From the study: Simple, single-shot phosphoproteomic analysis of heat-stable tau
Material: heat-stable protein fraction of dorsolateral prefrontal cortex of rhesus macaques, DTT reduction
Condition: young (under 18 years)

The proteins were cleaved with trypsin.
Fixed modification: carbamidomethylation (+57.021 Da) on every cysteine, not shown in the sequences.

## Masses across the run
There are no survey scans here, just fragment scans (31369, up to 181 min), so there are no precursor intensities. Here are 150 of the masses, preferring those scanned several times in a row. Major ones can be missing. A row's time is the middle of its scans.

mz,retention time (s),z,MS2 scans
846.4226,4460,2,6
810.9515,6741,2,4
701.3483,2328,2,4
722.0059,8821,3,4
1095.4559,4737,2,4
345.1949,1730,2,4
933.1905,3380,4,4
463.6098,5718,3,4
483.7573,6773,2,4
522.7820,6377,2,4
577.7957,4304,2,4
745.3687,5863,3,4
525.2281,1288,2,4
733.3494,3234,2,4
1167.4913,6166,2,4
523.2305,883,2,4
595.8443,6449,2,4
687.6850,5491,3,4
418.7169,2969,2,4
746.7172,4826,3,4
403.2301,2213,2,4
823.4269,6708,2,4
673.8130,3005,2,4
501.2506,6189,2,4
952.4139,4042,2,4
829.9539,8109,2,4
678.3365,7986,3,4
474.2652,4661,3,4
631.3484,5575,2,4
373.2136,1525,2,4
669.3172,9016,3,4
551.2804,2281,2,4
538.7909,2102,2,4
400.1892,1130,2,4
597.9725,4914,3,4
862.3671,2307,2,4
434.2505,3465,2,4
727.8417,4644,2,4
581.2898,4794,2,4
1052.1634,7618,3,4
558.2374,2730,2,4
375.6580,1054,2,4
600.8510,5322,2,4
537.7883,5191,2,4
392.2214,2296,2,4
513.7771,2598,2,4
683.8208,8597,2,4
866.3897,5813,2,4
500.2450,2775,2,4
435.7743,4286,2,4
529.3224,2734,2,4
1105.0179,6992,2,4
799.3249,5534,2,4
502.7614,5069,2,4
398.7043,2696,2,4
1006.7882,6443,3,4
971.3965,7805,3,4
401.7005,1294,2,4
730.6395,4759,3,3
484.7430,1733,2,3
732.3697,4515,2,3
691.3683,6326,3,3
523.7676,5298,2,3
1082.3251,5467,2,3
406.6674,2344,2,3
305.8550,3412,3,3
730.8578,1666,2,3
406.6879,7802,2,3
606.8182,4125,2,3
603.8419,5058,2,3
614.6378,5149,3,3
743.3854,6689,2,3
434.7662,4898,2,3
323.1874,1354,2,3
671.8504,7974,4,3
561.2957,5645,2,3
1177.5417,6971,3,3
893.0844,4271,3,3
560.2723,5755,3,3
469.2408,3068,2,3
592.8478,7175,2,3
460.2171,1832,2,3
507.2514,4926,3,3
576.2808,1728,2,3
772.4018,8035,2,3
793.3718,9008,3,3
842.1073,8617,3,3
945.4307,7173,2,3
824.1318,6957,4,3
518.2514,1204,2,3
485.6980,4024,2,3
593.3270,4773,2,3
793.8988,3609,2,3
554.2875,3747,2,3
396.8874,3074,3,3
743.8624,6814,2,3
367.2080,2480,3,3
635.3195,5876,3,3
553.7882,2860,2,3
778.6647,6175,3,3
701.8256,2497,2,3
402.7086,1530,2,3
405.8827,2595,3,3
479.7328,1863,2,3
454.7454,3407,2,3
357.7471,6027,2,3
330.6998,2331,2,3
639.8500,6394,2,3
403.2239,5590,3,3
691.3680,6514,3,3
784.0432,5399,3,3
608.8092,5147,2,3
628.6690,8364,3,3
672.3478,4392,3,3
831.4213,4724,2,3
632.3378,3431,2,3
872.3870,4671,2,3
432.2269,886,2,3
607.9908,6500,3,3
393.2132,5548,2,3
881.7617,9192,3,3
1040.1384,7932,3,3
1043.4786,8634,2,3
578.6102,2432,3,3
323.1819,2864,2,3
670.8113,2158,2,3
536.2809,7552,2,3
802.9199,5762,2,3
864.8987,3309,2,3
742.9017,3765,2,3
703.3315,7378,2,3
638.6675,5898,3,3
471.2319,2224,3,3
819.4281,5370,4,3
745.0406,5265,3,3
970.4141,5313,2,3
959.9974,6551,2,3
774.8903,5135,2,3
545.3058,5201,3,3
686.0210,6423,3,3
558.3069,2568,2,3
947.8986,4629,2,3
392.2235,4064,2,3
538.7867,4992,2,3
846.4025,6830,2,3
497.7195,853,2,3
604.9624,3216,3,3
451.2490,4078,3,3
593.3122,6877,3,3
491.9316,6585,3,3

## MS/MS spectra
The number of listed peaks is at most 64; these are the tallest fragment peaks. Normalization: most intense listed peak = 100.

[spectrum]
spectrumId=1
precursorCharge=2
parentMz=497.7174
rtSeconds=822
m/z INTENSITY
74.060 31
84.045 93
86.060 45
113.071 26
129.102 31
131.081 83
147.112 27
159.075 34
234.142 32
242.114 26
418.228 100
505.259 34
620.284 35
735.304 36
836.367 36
Suggested sequence: ASTDN(deam)SPSSK
Match confidence: confident, 99%
Could also be: -
Identified fragments:
m/z 147.112: y1+
m/z 234.142: y2+
m/z 418.228: y4+
m/z 505.259: y5+
m/z 620.284: y6+
m/z 735.304: y7+
m/z 836.367: y8+
m/z 159.075: b2+
m/z 129.102: y1-H2O+
m/z 242.114: b3-H2O+
m/z 131.081: a2+
m/z 74.060: Imm-T

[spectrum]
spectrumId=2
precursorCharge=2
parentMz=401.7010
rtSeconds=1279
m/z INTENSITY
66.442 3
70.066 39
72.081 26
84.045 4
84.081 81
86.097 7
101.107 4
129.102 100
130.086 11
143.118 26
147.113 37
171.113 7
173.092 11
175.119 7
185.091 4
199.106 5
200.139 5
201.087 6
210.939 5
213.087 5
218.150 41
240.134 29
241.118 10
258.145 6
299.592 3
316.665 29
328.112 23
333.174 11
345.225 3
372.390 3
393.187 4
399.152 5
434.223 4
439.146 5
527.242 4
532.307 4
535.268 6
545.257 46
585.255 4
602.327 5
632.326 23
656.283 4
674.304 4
Suggested sequence: KEPDDAK
Match confidence: confident, 99%
Could also be: -
Identified fragments:
m/z 147.113: y1+
m/z 218.150: y2+
m/z 333.174: y3+
m/z 545.257: y5+
m/z 674.304: y6+
m/z 258.145: b2+
m/z 585.255: b5+
m/z 656.283: b6+
m/z 129.102: y1-H2O+
m/z 130.086: y1-NH3+
m/z 200.139: y2-H2O+
m/z 527.242: y5-H2O+
m/z 240.134: b2-H2O+
m/z 241.118: b2-NH3+
m/z 101.107: a1+
m/z 393.187: parent-NH3++
m/z 328.112: internal PDD
m/z 399.152: internal PDDA
m/z 70.066: Imm-P
m/z 84.045: Imm-E-H2O
m/z 84.081: Imm-K-NH3

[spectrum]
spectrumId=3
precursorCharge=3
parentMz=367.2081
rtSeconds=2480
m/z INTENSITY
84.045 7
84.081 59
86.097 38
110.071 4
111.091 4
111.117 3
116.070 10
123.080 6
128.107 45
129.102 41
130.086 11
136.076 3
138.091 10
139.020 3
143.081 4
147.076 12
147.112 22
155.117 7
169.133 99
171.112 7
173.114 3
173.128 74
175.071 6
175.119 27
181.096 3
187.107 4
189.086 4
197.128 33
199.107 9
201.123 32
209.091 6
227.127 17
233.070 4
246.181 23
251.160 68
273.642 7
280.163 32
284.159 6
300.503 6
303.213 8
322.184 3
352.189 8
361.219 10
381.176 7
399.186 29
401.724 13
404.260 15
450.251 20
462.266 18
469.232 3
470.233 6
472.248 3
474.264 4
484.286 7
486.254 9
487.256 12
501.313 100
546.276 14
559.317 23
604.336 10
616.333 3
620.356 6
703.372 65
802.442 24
Suggested sequence: VTPVSDPTKR
Match confidence: confident, 99%
Could also be: -
Identified fragments:
m/z 175.119: y1+
m/z 303.213: y2+
m/z 404.260: y3+
m/z 501.313: y4+
m/z 251.160: y4++
m/z 703.372: y6+
m/z 352.189: y6++
m/z 802.442: y7+
m/z 401.724: y7++
m/z 450.251: y8++
m/z 300.503: y8+++
m/z 201.123: b2+
m/z 484.286: y4-NH3+
m/z 280.163: b3-H2O+
m/z 173.128: a2+
m/z 169.133: internal PV-CO
m/z 171.112: internal TP-CO
m/z 181.096: internal TP-H2O
m/z 187.107: internal VS
m/z 197.128: internal PV
m/z 199.107: internal TP
m/z 284.159: internal PVS
m/z 399.186: internal PVSD
m/z 84.081: Imm-K-NH3

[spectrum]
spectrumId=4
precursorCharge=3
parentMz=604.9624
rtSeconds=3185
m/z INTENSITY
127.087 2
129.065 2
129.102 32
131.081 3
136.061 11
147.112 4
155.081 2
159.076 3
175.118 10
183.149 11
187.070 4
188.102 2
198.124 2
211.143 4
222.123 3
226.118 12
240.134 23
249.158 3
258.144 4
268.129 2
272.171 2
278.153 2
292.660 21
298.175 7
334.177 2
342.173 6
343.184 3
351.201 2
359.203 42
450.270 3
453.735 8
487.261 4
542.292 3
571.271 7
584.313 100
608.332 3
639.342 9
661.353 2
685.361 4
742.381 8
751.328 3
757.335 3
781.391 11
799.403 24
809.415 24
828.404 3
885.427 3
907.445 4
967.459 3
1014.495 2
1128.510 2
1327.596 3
Suggested sequence: EKPLSASDGEGGTPQPSR
Match confidence: confident, 99%
Could also be: -
Identified fragments:
m/z 175.118: y1+
m/z 359.203: y3+
m/z 487.261: y4+
m/z 584.313: y5+
m/z 292.660: y5++
m/z 685.361: y6+
m/z 343.184: y6++
m/z 742.381: y7+
m/z 799.403: y8+
m/z 258.144: b2+
m/z 828.404: b8+
m/z 885.427: b9+
m/z 1128.510: b12+
m/z 342.173: y3-NH3+
m/z 334.177: y6-H2O++
m/z 781.391: y8-H2O+
m/z 967.459: y10-H2O+
m/z 240.134: b2-H2O+
m/z 450.270: b4-H2O+
m/z 131.081: internal SA-CO
m/z 159.076: internal SA
m/z 183.149: internal PL-CO
m/z 187.070: internal GE
m/z 198.124: internal PQ-CO
m/z 211.143: internal PL
m/z 226.118: internal PQ
m/z 298.175: internal PLS
m/z 571.271: internal PLSASD

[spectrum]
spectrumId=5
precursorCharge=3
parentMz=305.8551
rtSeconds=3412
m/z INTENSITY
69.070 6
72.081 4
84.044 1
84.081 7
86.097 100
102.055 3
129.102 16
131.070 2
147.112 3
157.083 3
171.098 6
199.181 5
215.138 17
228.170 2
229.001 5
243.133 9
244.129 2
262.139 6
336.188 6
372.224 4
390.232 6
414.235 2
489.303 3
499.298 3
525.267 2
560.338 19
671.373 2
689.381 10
Suggested sequence: ILEAVKDK
Match confidence: confident, 99%
Could also be: -
Identified fragments:
m/z 147.112: y1+
m/z 262.139: y2+
m/z 390.232: y3+
m/z 489.303: y4+
m/z 560.338: y5+
m/z 689.381: y6+
m/z 129.102: y1-H2O+
m/z 244.129: y2-H2O+
m/z 372.224: y3-H2O+
m/z 671.373: y6-H2O+
m/z 336.188: y6-H2O++
m/z 199.181: a2+
m/z 215.138: internal LE-CO
m/z 228.170: internal VK
m/z 243.133: internal LE
m/z 414.235: internal AVKD
m/z 72.081: Imm-V
m/z 84.044: Imm-E-H2O
m/z 84.081: Imm-K-NH3
m/z 86.097: Imm-L/I
m/z 102.055: Imm-E

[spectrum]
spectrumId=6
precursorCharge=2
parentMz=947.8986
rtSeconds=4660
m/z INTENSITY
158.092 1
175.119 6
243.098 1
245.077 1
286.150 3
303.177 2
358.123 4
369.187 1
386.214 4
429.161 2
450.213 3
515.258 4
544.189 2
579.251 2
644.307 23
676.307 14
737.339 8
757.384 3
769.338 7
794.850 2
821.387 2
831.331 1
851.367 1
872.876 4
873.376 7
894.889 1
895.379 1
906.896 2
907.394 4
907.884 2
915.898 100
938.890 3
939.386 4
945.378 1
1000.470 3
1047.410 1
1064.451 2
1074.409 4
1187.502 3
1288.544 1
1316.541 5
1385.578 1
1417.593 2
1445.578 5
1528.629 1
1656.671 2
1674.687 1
Suggested sequence: (ac)-AEDADMRNELEEM(ox)QR
Match confidence: confident, 99%
Could also be: -
Identified fragments:
m/z 175.119: y1+
m/z 303.177: y2+
m/z 450.213: y3+
m/z 579.251: y4+
m/z 821.387: y6+
m/z 1064.451: y8+
m/z 676.307: y10++
m/z 769.338: y12++
m/z 243.098: b2+
m/z 358.123: b3+
m/z 429.161: b4+
m/z 544.189: b5+
m/z 831.331: b7+
m/z 945.378: b8+
m/z 1074.409: b9+
m/z 1187.502: b10+
m/z 1316.541: b11+
m/z 1445.578: b12+
m/z 158.092: y1-NH3+
m/z 286.150: y2-NH3+
m/z 386.214: y3-CH4SO+
m/z 515.258: y4-CH4SO+
m/z 757.384: y6-CH4SO+
m/z 1000.470: y8-CH4SO+
m/z 644.307: y10-CH4SO++
m/z 737.339: y12-CH4SO++
m/z 1528.629: b13-CH4SO+
m/z 1656.671: b14-CH4SO+
m/z 1288.544: a11+
m/z 1417.593: a12+
m/z 915.898: parent-CH4SO++
m/z 938.890: parent-H2O++
m/z 939.386: parent-NH3++

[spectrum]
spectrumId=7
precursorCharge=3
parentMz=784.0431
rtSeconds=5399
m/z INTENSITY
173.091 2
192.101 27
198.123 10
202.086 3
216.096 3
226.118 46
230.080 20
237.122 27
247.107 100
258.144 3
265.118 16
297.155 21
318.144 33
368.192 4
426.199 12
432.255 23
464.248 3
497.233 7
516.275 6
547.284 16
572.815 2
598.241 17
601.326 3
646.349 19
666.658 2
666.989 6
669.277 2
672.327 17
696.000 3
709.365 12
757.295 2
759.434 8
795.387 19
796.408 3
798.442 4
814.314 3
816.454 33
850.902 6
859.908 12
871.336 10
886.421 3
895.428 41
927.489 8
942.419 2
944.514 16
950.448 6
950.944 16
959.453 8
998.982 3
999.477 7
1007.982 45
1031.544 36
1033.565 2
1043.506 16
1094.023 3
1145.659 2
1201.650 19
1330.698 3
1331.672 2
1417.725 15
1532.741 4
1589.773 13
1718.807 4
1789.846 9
Suggested sequence: YTAPQAEGDSEGLSQGLVDREK
Match confidence: confident, 99%
Could also be: -
Identified fragments:
m/z 432.255: y3+
m/z 547.284: y4+
m/z 646.349: y5+
m/z 759.434: y6+
m/z 816.454: y7+
m/z 944.514: y8+
m/z 1031.544: y9+
m/z 516.275: y9++
m/z 572.815: y10++
m/z 1201.650: y11+
m/z 601.326: y11++
m/z 1330.698: y12+
m/z 1417.725: y13+
m/z 709.365: y13++
m/z 1532.741: y14+
m/z 1589.773: y15+
m/z 795.387: y15++
m/z 1718.807: y16+
m/z 859.908: y16++
m/z 1789.846: y17+
m/z 895.428: y17++
m/z 959.453: y18++
m/z 1007.982: y19++
m/z 672.327: y19+++
m/z 1043.506: y20++
m/z 696.000: y20+++
m/z 1094.023: y21++
m/z 265.118: b2+
m/z 258.144: y2-H2O+
m/z 798.442: y7-H2O+
m/z 927.489: y8-NH3+
m/z 464.248: y8-NH3++
m/z 850.902: y16-H2O++
m/z 886.421: y17-H2O++
m/z 950.448: y18-H2O++
m/z 950.944: y18-NH3++
m/z 998.982: y19-H2O++
m/z 999.477: y19-NH3++
m/z 247.107: b2-H2O+
m/z 318.144: b3-H2O+
m/z 237.122: a2+
m/z 173.091: internal TA
m/z 198.123: internal PQ-CO
m/z 216.096: internal SQ
m/z 226.118: internal PQ
m/z 297.155: internal APQ
m/z 368.192: internal APQA
m/z 426.199: internal PQAE
m/z 598.241: internal PQAEGD

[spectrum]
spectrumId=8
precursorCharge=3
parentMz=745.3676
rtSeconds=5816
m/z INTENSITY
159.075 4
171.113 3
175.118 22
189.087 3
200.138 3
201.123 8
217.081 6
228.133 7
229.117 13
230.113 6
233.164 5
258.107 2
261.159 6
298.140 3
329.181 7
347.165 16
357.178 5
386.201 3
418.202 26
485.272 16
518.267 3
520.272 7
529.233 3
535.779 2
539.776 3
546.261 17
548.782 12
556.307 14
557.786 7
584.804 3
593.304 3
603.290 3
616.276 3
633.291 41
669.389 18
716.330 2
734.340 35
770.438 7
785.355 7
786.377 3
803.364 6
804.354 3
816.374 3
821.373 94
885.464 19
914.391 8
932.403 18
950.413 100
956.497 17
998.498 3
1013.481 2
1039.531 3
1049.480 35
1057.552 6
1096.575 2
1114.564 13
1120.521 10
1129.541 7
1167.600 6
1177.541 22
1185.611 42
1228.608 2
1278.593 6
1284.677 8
Suggested sequence: KAEGVALTN(deam)ATGAVESTSQAGDR
Match confidence: confident, 99%
Could also be: -
Identified fragments:
m/z 175.118: y1+
m/z 347.165: y3+
m/z 418.202: y4+
m/z 546.261: y5+
m/z 633.291: y6+
m/z 734.340: y7+
m/z 821.373: y8+
m/z 950.413: y9+
m/z 1049.480: y10+
m/z 1120.521: y11+
m/z 1177.541: y12+
m/z 1278.593: y13+
m/z 200.138: b2+
m/z 329.181: b3+
m/z 386.201: b4+
m/z 485.272: b5+
m/z 556.307: b6+
m/z 669.389: b7+
m/z 770.438: b8+
m/z 885.464: b9+
m/z 956.497: b10+
m/z 1057.552: b11+
m/z 1114.564: b12+
m/z 557.786: b12++
m/z 1185.611: b13+
m/z 593.304: b13++
m/z 1284.677: b14+
m/z 529.233: y5-NH3+
m/z 716.330: y7-H2O+
m/z 803.364: y8-H2O+
m/z 932.403: y9-H2O+
m/z 1039.531: b11-H2O+
m/z 520.272: b11-H2O++
m/z 548.782: b12-H2O++
m/z 1167.600: b13-H2O+
m/z 159.075: internal TG
m/z 171.113: internal VA
m/z 189.087: internal ST
m/z 201.123: internal VE-CO
m/z 217.081: internal TN(deam)
m/z 228.133: internal GVA
m/z 229.117: internal VE
m/z 230.113: internal ATG
m/z 258.107: internal AEG
m/z 357.178: internal AEGV

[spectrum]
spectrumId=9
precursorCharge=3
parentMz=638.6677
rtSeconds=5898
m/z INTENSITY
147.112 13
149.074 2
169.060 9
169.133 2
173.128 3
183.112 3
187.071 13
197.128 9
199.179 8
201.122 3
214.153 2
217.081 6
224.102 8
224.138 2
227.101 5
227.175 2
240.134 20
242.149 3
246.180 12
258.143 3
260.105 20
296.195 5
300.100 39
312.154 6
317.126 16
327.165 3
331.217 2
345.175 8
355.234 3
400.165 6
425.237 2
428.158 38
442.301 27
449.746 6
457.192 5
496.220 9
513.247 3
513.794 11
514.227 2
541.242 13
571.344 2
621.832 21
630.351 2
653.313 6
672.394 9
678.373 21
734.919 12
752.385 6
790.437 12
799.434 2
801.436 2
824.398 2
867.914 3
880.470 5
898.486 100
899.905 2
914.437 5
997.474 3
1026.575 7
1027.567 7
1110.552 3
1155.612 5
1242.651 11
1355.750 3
Suggested sequence: EGMQLISEKPETEPVVK
Match confidence: confident, 99%
Could also be: -
Identified fragments:
m/z 147.112: y1+
m/z 246.180: y2+
m/z 173.128: y3++
m/z 442.301: y4+
m/z 571.344: y5+
m/z 672.394: y6+
m/z 801.436: y7+
m/z 898.486: y8+
m/z 449.746: y8++
m/z 1026.575: y9+
m/z 513.794: y9++
m/z 1242.651: y11+
m/z 621.832: y11++
m/z 1355.750: y12+
m/z 678.373: y12++
m/z 734.919: y13++
m/z 187.071: b2+
m/z 880.470: y8-H2O+
m/z 790.437: y14-NH3++
m/z 169.060: b2-H2O+
m/z 300.100: b3-H2O+
m/z 428.158: b4-H2O+
m/z 541.242: b5-H2O+
m/z 169.133: internal PV-CO
m/z 183.112: internal IS-H2O
m/z 197.128: internal PV
m/z 199.179: internal LI-CO
m/z 201.122: internal IS
m/z 214.153: internal QL-CO
m/z 217.081: internal SE
m/z 227.101: internal PE
m/z 227.175: internal LI
m/z 240.134: internal EK-H2O
m/z 242.149: internal QL
m/z 258.143: internal EK
m/z 260.105: internal MQ
m/z 296.195: internal PVV
m/z 317.126: internal GMQ
m/z 327.165: internal SEK-H2O
m/z 345.175: internal SEK
m/z 355.234: internal QLI
m/z 425.237: internal EPVV
m/z 457.192: internal PETE
m/z 653.313: internal PETEPV

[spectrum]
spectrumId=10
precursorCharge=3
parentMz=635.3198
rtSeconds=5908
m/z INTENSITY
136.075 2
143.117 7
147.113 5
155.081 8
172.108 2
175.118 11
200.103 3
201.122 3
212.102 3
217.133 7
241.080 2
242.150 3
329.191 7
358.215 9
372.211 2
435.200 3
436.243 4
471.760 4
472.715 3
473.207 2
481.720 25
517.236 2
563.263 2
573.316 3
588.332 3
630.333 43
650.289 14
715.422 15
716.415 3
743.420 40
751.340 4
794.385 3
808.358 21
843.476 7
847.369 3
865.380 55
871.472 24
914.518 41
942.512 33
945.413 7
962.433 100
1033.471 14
Suggested sequence: TARPFGIQAPGGTSQMER
Match confidence: confident, 99%
Could also be: -
Identified fragments:
m/z 175.118: y1+
m/z 435.200: y3+
m/z 563.263: y4+
m/z 650.289: y5+
m/z 751.340: y6+
m/z 808.358: y7+
m/z 865.380: y8+
m/z 962.433: y9+
m/z 481.720: y9++
m/z 1033.471: y10+
m/z 517.236: y10++
m/z 329.191: b3+
m/z 573.316: b5+
m/z 630.333: b6+
m/z 743.420: b7+
m/z 372.211: b7++
m/z 871.472: b8+
m/z 436.243: b8++
m/z 942.512: b9+
m/z 471.760: b9++
m/z 847.369: y8-H2O+
m/z 945.413: y9-NH3+
m/z 472.715: y9-H2O++
m/z 473.207: y9-NH3++
m/z 155.081: b2-H2O+
m/z 715.422: a7+
m/z 843.476: a8+
m/z 914.518: a9+
m/z 172.108: internal QA-CO
m/z 200.103: internal QA
m/z 212.102: internal PGG
m/z 242.150: internal IQ

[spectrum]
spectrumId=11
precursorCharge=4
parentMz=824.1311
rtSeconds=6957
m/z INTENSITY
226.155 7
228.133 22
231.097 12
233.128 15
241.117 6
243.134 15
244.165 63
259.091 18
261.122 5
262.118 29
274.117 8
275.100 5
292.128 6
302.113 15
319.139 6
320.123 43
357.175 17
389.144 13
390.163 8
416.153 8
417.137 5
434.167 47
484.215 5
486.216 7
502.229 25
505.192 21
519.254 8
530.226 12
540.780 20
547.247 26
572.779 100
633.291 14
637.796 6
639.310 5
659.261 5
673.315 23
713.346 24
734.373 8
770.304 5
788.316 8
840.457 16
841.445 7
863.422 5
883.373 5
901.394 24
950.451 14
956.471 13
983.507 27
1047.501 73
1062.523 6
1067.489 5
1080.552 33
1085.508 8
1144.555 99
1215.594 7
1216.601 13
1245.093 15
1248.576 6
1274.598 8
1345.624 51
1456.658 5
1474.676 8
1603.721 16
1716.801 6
Suggested sequence: DGFNIEEPYEDKPDKTAEAPPSEEM(ox)TLPK
Match confidence: fairly confident, 90%
Could also be: -
Identified fragments:
m/z 244.165: y2+
m/z 734.373: y6+
m/z 863.422: y7+
m/z 950.451: y8+
m/z 1047.501: y9+
m/z 1144.555: y10+
m/z 572.779: y10++
m/z 1215.594: y11+
m/z 1245.093: y22++
m/z 320.123: b3+
m/z 434.167: b4+
m/z 547.247: b5+
m/z 226.155: y2-H2O+
m/z 983.507: y9-CH4SO+
m/z 1080.552: y10-CH4SO+
m/z 540.780: y10-CH4SO++
m/z 302.113: b3-H2O+
m/z 416.153: b4-H2O+
m/z 417.137: b4-NH3+
m/z 530.226: b5-NH3+
m/z 659.261: b6-NH3+
m/z 788.316: b7-NH3+
m/z 292.128: a3+
m/z 519.254: a5+
m/z 228.133: internal NI
m/z 231.097: internal EE-CO
m/z 233.128: internal PY-CO
m/z 243.134: internal IE
m/z 259.091: internal EE
m/z 261.122: internal PY
m/z 262.118: internal FN
m/z 319.139: internal GFN
m/z 357.175: internal NIE
m/z 390.163: internal EPY
m/z 486.216: internal NIEE
m/z 505.192: internal PYED
m/z 633.291: internal PYEDK

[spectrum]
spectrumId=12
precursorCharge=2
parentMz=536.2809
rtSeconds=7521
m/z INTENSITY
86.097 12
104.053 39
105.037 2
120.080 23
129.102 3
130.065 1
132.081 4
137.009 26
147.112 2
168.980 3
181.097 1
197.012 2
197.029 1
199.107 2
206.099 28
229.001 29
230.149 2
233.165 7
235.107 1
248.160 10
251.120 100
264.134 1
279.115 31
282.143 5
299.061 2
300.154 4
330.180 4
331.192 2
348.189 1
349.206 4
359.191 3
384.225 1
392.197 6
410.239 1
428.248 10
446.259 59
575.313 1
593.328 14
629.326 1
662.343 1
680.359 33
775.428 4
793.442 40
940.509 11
Suggested sequence: MFLSFPTTK
Match confidence: confident, 99%
Could also be: -
Identified fragments:
m/z 147.112: y1+
m/z 248.160: y2+
m/z 349.206: y3+
m/z 446.259: y4+
m/z 593.328: y5+
m/z 680.359: y6+
m/z 793.442: y7+
m/z 940.509: y8+
m/z 279.115: b2+
m/z 392.197: b3+
m/z 129.102: y1-H2O+
m/z 230.149: y2-H2O+
m/z 428.248: y4-H2O+
m/z 575.313: y5-H2O+
m/z 662.343: y6-H2O+
m/z 775.428: y7-H2O+
m/z 251.120: a2+
m/z 181.097: internal PT-H2O
m/z 199.107: internal PT
m/z 235.107: internal SF
m/z 282.143: internal PTT-H2O
m/z 300.154: internal PTT
m/z 330.180: internal FLS-H2O
m/z 348.189: internal FLS
m/z 86.097: Imm-L/I
m/z 104.053: Imm-M
m/z 120.080: Imm-F

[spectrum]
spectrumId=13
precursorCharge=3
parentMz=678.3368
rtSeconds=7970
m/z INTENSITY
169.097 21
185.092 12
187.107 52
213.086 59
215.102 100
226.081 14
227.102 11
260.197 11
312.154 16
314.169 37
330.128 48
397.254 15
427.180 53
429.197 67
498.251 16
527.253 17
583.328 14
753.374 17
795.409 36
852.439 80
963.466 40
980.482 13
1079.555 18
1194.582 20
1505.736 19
Suggested sequence: VDVDVPDVDVQGPDWHLK
Match confidence: confident, 99%
Could also be: -
Identified fragments:
m/z 260.197: y2+
m/z 397.254: y3+
m/z 583.328: y4+
m/z 795.409: y6+
m/z 852.439: y7+
m/z 980.482: y8+
m/z 1079.555: y9+
m/z 1194.582: y10+
m/z 1505.736: y13+
m/z 753.374: y13++
m/z 215.102: b2+
m/z 314.169: b3+
m/z 429.197: b4+
m/z 963.466: y8-NH3+
m/z 187.107: a2+
m/z 185.092: internal PD-CO
m/z 213.086: internal PD
m/z 312.154: internal DVP
m/z 330.128: internal DVD
m/z 427.180: internal DVPD

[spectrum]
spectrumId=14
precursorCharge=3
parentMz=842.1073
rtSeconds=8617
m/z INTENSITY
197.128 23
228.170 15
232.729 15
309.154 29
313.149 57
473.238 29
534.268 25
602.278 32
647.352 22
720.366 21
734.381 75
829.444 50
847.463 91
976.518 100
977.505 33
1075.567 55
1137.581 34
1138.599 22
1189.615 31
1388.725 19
Suggested sequence: VKPVFEEPPNPTNVEISLQQMK
Match confidence: fairly confident, 90%
Could also be: -
Identified fragments:
m/z 534.268: y4+
m/z 647.352: y5+
m/z 734.381: y6+
m/z 847.463: y7+
m/z 976.518: y8+
m/z 1075.567: y9+
m/z 1189.615: y10+
m/z 228.170: b2+
m/z 829.444: b7+
m/z 1137.581: b10+
m/z 197.128: internal PV
m/z 309.154: internal PPN
m/z 313.149: internal NPT
m/z 473.238: internal PVFE
m/z 602.278: internal PVFEE

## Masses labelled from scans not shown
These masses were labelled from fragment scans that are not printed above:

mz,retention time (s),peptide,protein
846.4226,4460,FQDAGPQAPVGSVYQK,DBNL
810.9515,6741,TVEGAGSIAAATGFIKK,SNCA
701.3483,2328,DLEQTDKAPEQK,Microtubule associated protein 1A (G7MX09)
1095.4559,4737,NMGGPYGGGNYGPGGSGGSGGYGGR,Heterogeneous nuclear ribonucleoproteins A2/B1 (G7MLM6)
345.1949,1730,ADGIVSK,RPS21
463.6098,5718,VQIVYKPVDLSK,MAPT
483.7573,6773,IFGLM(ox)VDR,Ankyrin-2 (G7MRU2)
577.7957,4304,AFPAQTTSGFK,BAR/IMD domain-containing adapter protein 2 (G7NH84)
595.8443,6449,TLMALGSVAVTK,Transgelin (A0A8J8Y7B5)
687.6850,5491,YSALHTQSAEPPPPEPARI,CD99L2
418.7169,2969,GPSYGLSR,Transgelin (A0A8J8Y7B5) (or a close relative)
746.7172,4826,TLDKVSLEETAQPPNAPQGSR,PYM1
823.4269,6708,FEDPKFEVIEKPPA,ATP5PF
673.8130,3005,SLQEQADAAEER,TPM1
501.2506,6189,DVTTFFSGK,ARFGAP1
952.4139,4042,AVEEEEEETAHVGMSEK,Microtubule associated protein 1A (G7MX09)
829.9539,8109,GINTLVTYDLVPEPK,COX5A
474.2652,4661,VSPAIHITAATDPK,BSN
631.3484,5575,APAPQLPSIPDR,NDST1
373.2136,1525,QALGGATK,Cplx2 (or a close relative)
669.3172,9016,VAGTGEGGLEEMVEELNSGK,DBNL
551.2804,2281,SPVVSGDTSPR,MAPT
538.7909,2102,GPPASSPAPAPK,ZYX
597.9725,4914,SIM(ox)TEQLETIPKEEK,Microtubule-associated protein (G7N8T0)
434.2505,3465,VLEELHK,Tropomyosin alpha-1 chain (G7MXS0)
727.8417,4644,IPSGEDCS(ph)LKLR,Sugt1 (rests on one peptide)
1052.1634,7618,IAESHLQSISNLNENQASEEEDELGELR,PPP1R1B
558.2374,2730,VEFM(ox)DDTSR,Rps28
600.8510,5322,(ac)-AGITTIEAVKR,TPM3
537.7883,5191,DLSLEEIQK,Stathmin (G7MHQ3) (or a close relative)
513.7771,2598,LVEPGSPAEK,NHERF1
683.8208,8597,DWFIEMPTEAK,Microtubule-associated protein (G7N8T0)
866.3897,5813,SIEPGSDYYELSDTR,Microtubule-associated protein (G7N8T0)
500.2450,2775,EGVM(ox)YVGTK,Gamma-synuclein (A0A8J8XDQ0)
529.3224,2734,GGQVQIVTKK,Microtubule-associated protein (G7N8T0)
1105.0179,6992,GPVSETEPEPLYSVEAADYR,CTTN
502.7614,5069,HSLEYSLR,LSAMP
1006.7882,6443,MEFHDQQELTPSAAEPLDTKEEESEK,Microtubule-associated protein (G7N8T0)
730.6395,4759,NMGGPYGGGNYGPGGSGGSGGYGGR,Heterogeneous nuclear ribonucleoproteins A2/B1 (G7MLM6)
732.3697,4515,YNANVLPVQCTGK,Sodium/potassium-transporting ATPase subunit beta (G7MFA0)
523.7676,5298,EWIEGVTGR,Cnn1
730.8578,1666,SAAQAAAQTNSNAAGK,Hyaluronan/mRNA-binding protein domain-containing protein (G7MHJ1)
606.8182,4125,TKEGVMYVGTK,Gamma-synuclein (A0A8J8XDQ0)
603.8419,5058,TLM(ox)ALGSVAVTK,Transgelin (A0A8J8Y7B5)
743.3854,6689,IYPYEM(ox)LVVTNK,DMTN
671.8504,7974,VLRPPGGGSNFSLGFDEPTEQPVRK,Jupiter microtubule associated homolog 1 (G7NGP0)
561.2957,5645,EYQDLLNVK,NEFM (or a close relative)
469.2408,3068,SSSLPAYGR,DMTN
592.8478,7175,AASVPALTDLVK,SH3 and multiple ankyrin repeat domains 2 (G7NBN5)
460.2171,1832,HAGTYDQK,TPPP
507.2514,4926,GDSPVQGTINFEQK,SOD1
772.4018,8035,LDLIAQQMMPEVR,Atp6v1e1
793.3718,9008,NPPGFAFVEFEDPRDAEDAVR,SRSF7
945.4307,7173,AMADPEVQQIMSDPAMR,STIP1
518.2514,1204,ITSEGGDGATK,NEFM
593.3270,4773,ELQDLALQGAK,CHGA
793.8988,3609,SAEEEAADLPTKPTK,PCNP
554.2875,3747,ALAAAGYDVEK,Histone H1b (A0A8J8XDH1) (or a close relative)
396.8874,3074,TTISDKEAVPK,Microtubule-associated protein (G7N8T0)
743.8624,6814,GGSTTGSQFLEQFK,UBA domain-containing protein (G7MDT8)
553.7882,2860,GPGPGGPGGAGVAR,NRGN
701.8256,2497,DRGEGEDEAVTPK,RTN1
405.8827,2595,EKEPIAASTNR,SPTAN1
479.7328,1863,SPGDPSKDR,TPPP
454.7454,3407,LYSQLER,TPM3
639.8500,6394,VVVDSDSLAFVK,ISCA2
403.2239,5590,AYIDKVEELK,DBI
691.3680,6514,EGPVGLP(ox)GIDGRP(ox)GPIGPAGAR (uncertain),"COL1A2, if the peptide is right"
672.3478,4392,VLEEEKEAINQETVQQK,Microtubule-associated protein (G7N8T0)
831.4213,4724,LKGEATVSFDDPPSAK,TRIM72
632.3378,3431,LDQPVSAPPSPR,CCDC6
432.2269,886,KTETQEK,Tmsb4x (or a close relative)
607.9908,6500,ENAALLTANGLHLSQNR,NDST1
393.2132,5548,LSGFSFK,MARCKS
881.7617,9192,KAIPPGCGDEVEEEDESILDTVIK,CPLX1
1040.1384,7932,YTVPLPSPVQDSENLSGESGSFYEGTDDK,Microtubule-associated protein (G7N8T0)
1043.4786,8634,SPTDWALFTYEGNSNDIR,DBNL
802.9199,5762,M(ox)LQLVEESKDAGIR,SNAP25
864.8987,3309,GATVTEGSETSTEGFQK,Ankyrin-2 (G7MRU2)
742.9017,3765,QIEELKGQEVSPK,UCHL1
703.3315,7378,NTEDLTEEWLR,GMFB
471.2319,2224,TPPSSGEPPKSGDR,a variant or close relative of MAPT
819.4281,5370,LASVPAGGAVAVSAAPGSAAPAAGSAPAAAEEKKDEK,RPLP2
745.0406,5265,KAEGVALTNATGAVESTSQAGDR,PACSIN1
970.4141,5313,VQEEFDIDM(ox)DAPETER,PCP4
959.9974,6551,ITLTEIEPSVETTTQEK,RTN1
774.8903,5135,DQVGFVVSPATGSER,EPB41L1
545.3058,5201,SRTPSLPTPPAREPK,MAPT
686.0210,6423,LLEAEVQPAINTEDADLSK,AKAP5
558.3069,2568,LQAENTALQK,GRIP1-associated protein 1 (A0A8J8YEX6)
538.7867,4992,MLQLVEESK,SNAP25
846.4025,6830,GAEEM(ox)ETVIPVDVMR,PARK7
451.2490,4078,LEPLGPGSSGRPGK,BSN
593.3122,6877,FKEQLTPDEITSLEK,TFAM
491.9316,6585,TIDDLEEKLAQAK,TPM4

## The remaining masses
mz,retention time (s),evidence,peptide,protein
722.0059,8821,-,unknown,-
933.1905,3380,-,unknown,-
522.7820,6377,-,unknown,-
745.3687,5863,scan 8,KAEGVALTN(deam)ATGAVESTSQAGDR,PACSIN1
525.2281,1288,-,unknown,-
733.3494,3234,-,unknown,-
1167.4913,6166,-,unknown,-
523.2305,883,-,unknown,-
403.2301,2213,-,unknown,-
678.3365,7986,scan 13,VDVDVPDVDVQGPDWHLK,AHNAK
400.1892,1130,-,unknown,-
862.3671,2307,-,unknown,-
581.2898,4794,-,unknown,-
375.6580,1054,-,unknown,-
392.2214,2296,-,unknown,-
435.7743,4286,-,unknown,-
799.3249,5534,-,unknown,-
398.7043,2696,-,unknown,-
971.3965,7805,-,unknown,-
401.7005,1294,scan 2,KEPDDAK,NEFH
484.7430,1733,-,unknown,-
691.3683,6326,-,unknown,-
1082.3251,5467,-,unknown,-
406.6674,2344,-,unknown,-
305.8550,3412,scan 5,ILEAVKDK,COX5A
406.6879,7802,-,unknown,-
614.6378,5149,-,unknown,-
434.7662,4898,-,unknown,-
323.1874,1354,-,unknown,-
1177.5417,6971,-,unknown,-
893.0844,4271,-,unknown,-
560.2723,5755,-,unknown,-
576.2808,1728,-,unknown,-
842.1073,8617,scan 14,VKPVFEEPPNPTNVEISLQQMK,TMOD2
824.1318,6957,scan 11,DGFNIEEPYEDKPDKTAEAPPSEEM(ox)TLPK,Microtubule-associated protein (G7N8T0)
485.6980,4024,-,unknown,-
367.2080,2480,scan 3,VTPVSDPTKR,a variant or close relative of Ig-like domain-containing protein (G7N2S2)
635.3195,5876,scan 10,TARPFGIQAPGGTSQMER,NDST1
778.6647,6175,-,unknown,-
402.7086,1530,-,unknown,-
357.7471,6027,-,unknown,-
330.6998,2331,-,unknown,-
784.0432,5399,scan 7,YTAPQAEGDSEGLSQGLVDREK,CHGA
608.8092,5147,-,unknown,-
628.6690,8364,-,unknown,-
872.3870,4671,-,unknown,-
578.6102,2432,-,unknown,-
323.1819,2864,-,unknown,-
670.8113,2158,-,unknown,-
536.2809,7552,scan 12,MFLSFPTTK,HBA (or a close relative)
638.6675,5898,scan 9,EGMQLISEKPETEPVVK,SPTBN1
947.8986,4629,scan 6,(ac)-AEDADMRNELEEM(ox)QR,SNAP25
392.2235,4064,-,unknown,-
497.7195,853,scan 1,ASTDN(deam)SPSSK,Neuromodulin (G7MKD0)
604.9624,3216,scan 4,EKPLSASDGEGGTPQPSR,BSN

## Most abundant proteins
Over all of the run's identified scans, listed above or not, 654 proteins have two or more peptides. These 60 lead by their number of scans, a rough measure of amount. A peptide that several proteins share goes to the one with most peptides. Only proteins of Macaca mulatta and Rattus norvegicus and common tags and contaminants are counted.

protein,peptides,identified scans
"Microtubule-associated protein (EGK_04746, G7N8T0)",132,931
"Calmodulin-1 (Calm1, P0DP29, Rattus norvegicus)",25,337
"Microtubule-associated protein tau (MAPT, P57786)",38,320
"Synaptosomal-associated protein 25 (SNAP25, P60877)",35,316
"Microtubule associated protein 1A (EGK_17426, G7MX09)",82,288
"Microtubule-associated protein 1B (EGK_16567, G7MU92)",73,271
"Bassoon presynaptic cytomatrix protein (BSN, F7G7A7)",103,247
"Neuromodulin (EGK_11312, G7MKD0)",21,185
"Gamma-synuclein (EGK_19662, A0A8J8XDQ0)",17,177
"Complexin-1 (CPLX1, H9FP10)",7,169
"Tropomyosin alpha-3 chain isoform 4 (TPM3, H9EN02)",36,164
"Alpha-synuclein (SNCA, P61143)",14,162
"Ankyrin-2 (EGK_16033, G7MRU2)",65,156
"AHNAK nucleoprotein (AHNAK, F6S2X3)",98,155
"Neurofilament medium polypeptide (NEFM, F6XT64)",45,152
"Stathmin (EGK_00403, G7MHQ3)",19,135
"Superoxide dismutase [Cu-Zn] (SOD1, Q8HXQ0)",14,129
"Microtubule associated protein 6 (MAP6, A0A5F8AFI8)",41,126
"Microtubule-associated protein (MAP4, F7BEU8)",46,105
"10 kDa heat shock protein, mitochondrial (EGK_03243, A0A8J8Y758)",15,99
"N-deacetylase and N-sulfotransferase 1 (NDST1, F6PL92)",25,97
"Glial fibrillary acidic protein (GFAP, I2CYJ9)",28,95
"Thymosin beta-4 (Tmsb4x, P62329, Rattus norvegicus)",9,92
"Early endosome antigen 1 (EEA1, A0A5F7ZEM7)",42,90
"Protein kinase C and casein kinase substrate in neurons protein 1 (PACSIN1, G7MRS0)",29,90
"Triosephosphate isomerase (TPI1, P15426)",15,85
"Hemoglobin subunit beta (HBB, P02026)",12,84
"Brain abundant membrane attached signal protein 1 (BASP1, H9ERL9)",15,83
"Ubiquitin carboxyl-terminal hydrolase (UCHL1, A0A1D5RBB0)",10,82
"Stress-induced-phosphoprotein 1 (STIP1, H9Z4N7)",27,81
"Tubulin polymerization-promoting protein (TPPP, F6YD17)",16,80
"Beta-synuclein (EGK_17180, A0A8J8Y699)",11,79
"Src substrate cortactin (CTTN, A0A1D5RDP4)",28,75
"Peptidyl-prolyl cis-trans isomerase A (PPIA, P62940)",13,75
"Transgelin (EGK_11281, A0A8J8Y7B5)",12,75
"A kinase-anchoring proteins AKAP-5 and AKAP-12 calmodulin (CaM)-binding domain-containing protein (EGK_15252, G7MQ44)",32,71
"Clathrin light chain (CLTB, H9FPR6)",15,71
"Paralemmin-1 (PALM, A0A1D5QN16)",20,70
"Spectrin alpha chain, non-erythrocytic 1 (SPTAN1, H9EN73)",37,64
"Reticulon (RTN4, F6UZQ6)",18,62
"ATP synthase peripheral stalk subunit F6, mitochondrial (ATP5PF, F7E138)",11,62
"ATPase inhibitor, mitochondrial (ATP5IF1, F6ZXX7)",6,62
"Vimentin (VIM, G7N1N6)",26,60
"Collagen alpha-1(I) chain preproprotein (COL1A1, F7BJV7)",21,60
"Cytochrome c oxidase subunit 5B, mitochondrial (LOC707227, A0A5F8A157)",10,60
"Cofilin 1 (CFL1, A0A1D5RAM4)",10,60
"Spectrin beta chain (SPTBN1, I0FIZ4)",26,58
"Far upstream element-binding protein 2 (KHSRP, F7G3Z1)",25,58
"Plectin (PLEC, F7ABN9)",35,54
"LIM and SH3 domain protein 1 (LASP1, F7CPT5)",12,54
"Cytochrome c oxidase subunit 5A, mitochondrial (COX5A, Q53CF8)",11,53
"Myelin basic protein (EGK_09789, A0A8J8YSG1)",10,53
"Collagen alpha-2(I) chain (COL1A2, H9Z2D1)",25,52
"Nucleolin (NCL, H9H3Z4)",24,52
"BTB/POZ domain-containing protein 8 (C1H1orf146, A0A5F8A6B3)",27,51
"Drebrin-like protein (DBNL, A0A1D5QWS7)",14,51
"Tropomyosin 1 (TPM1, F7GV63)",19,50
"Synapsin-1 (SYN1, H9EU66)",15,50
"Neurofilament heavy polypeptide (NEFH, A0A5F7ZGF5)",25,47
"Protein piccolo (PCLO, F7HKA9)",25,46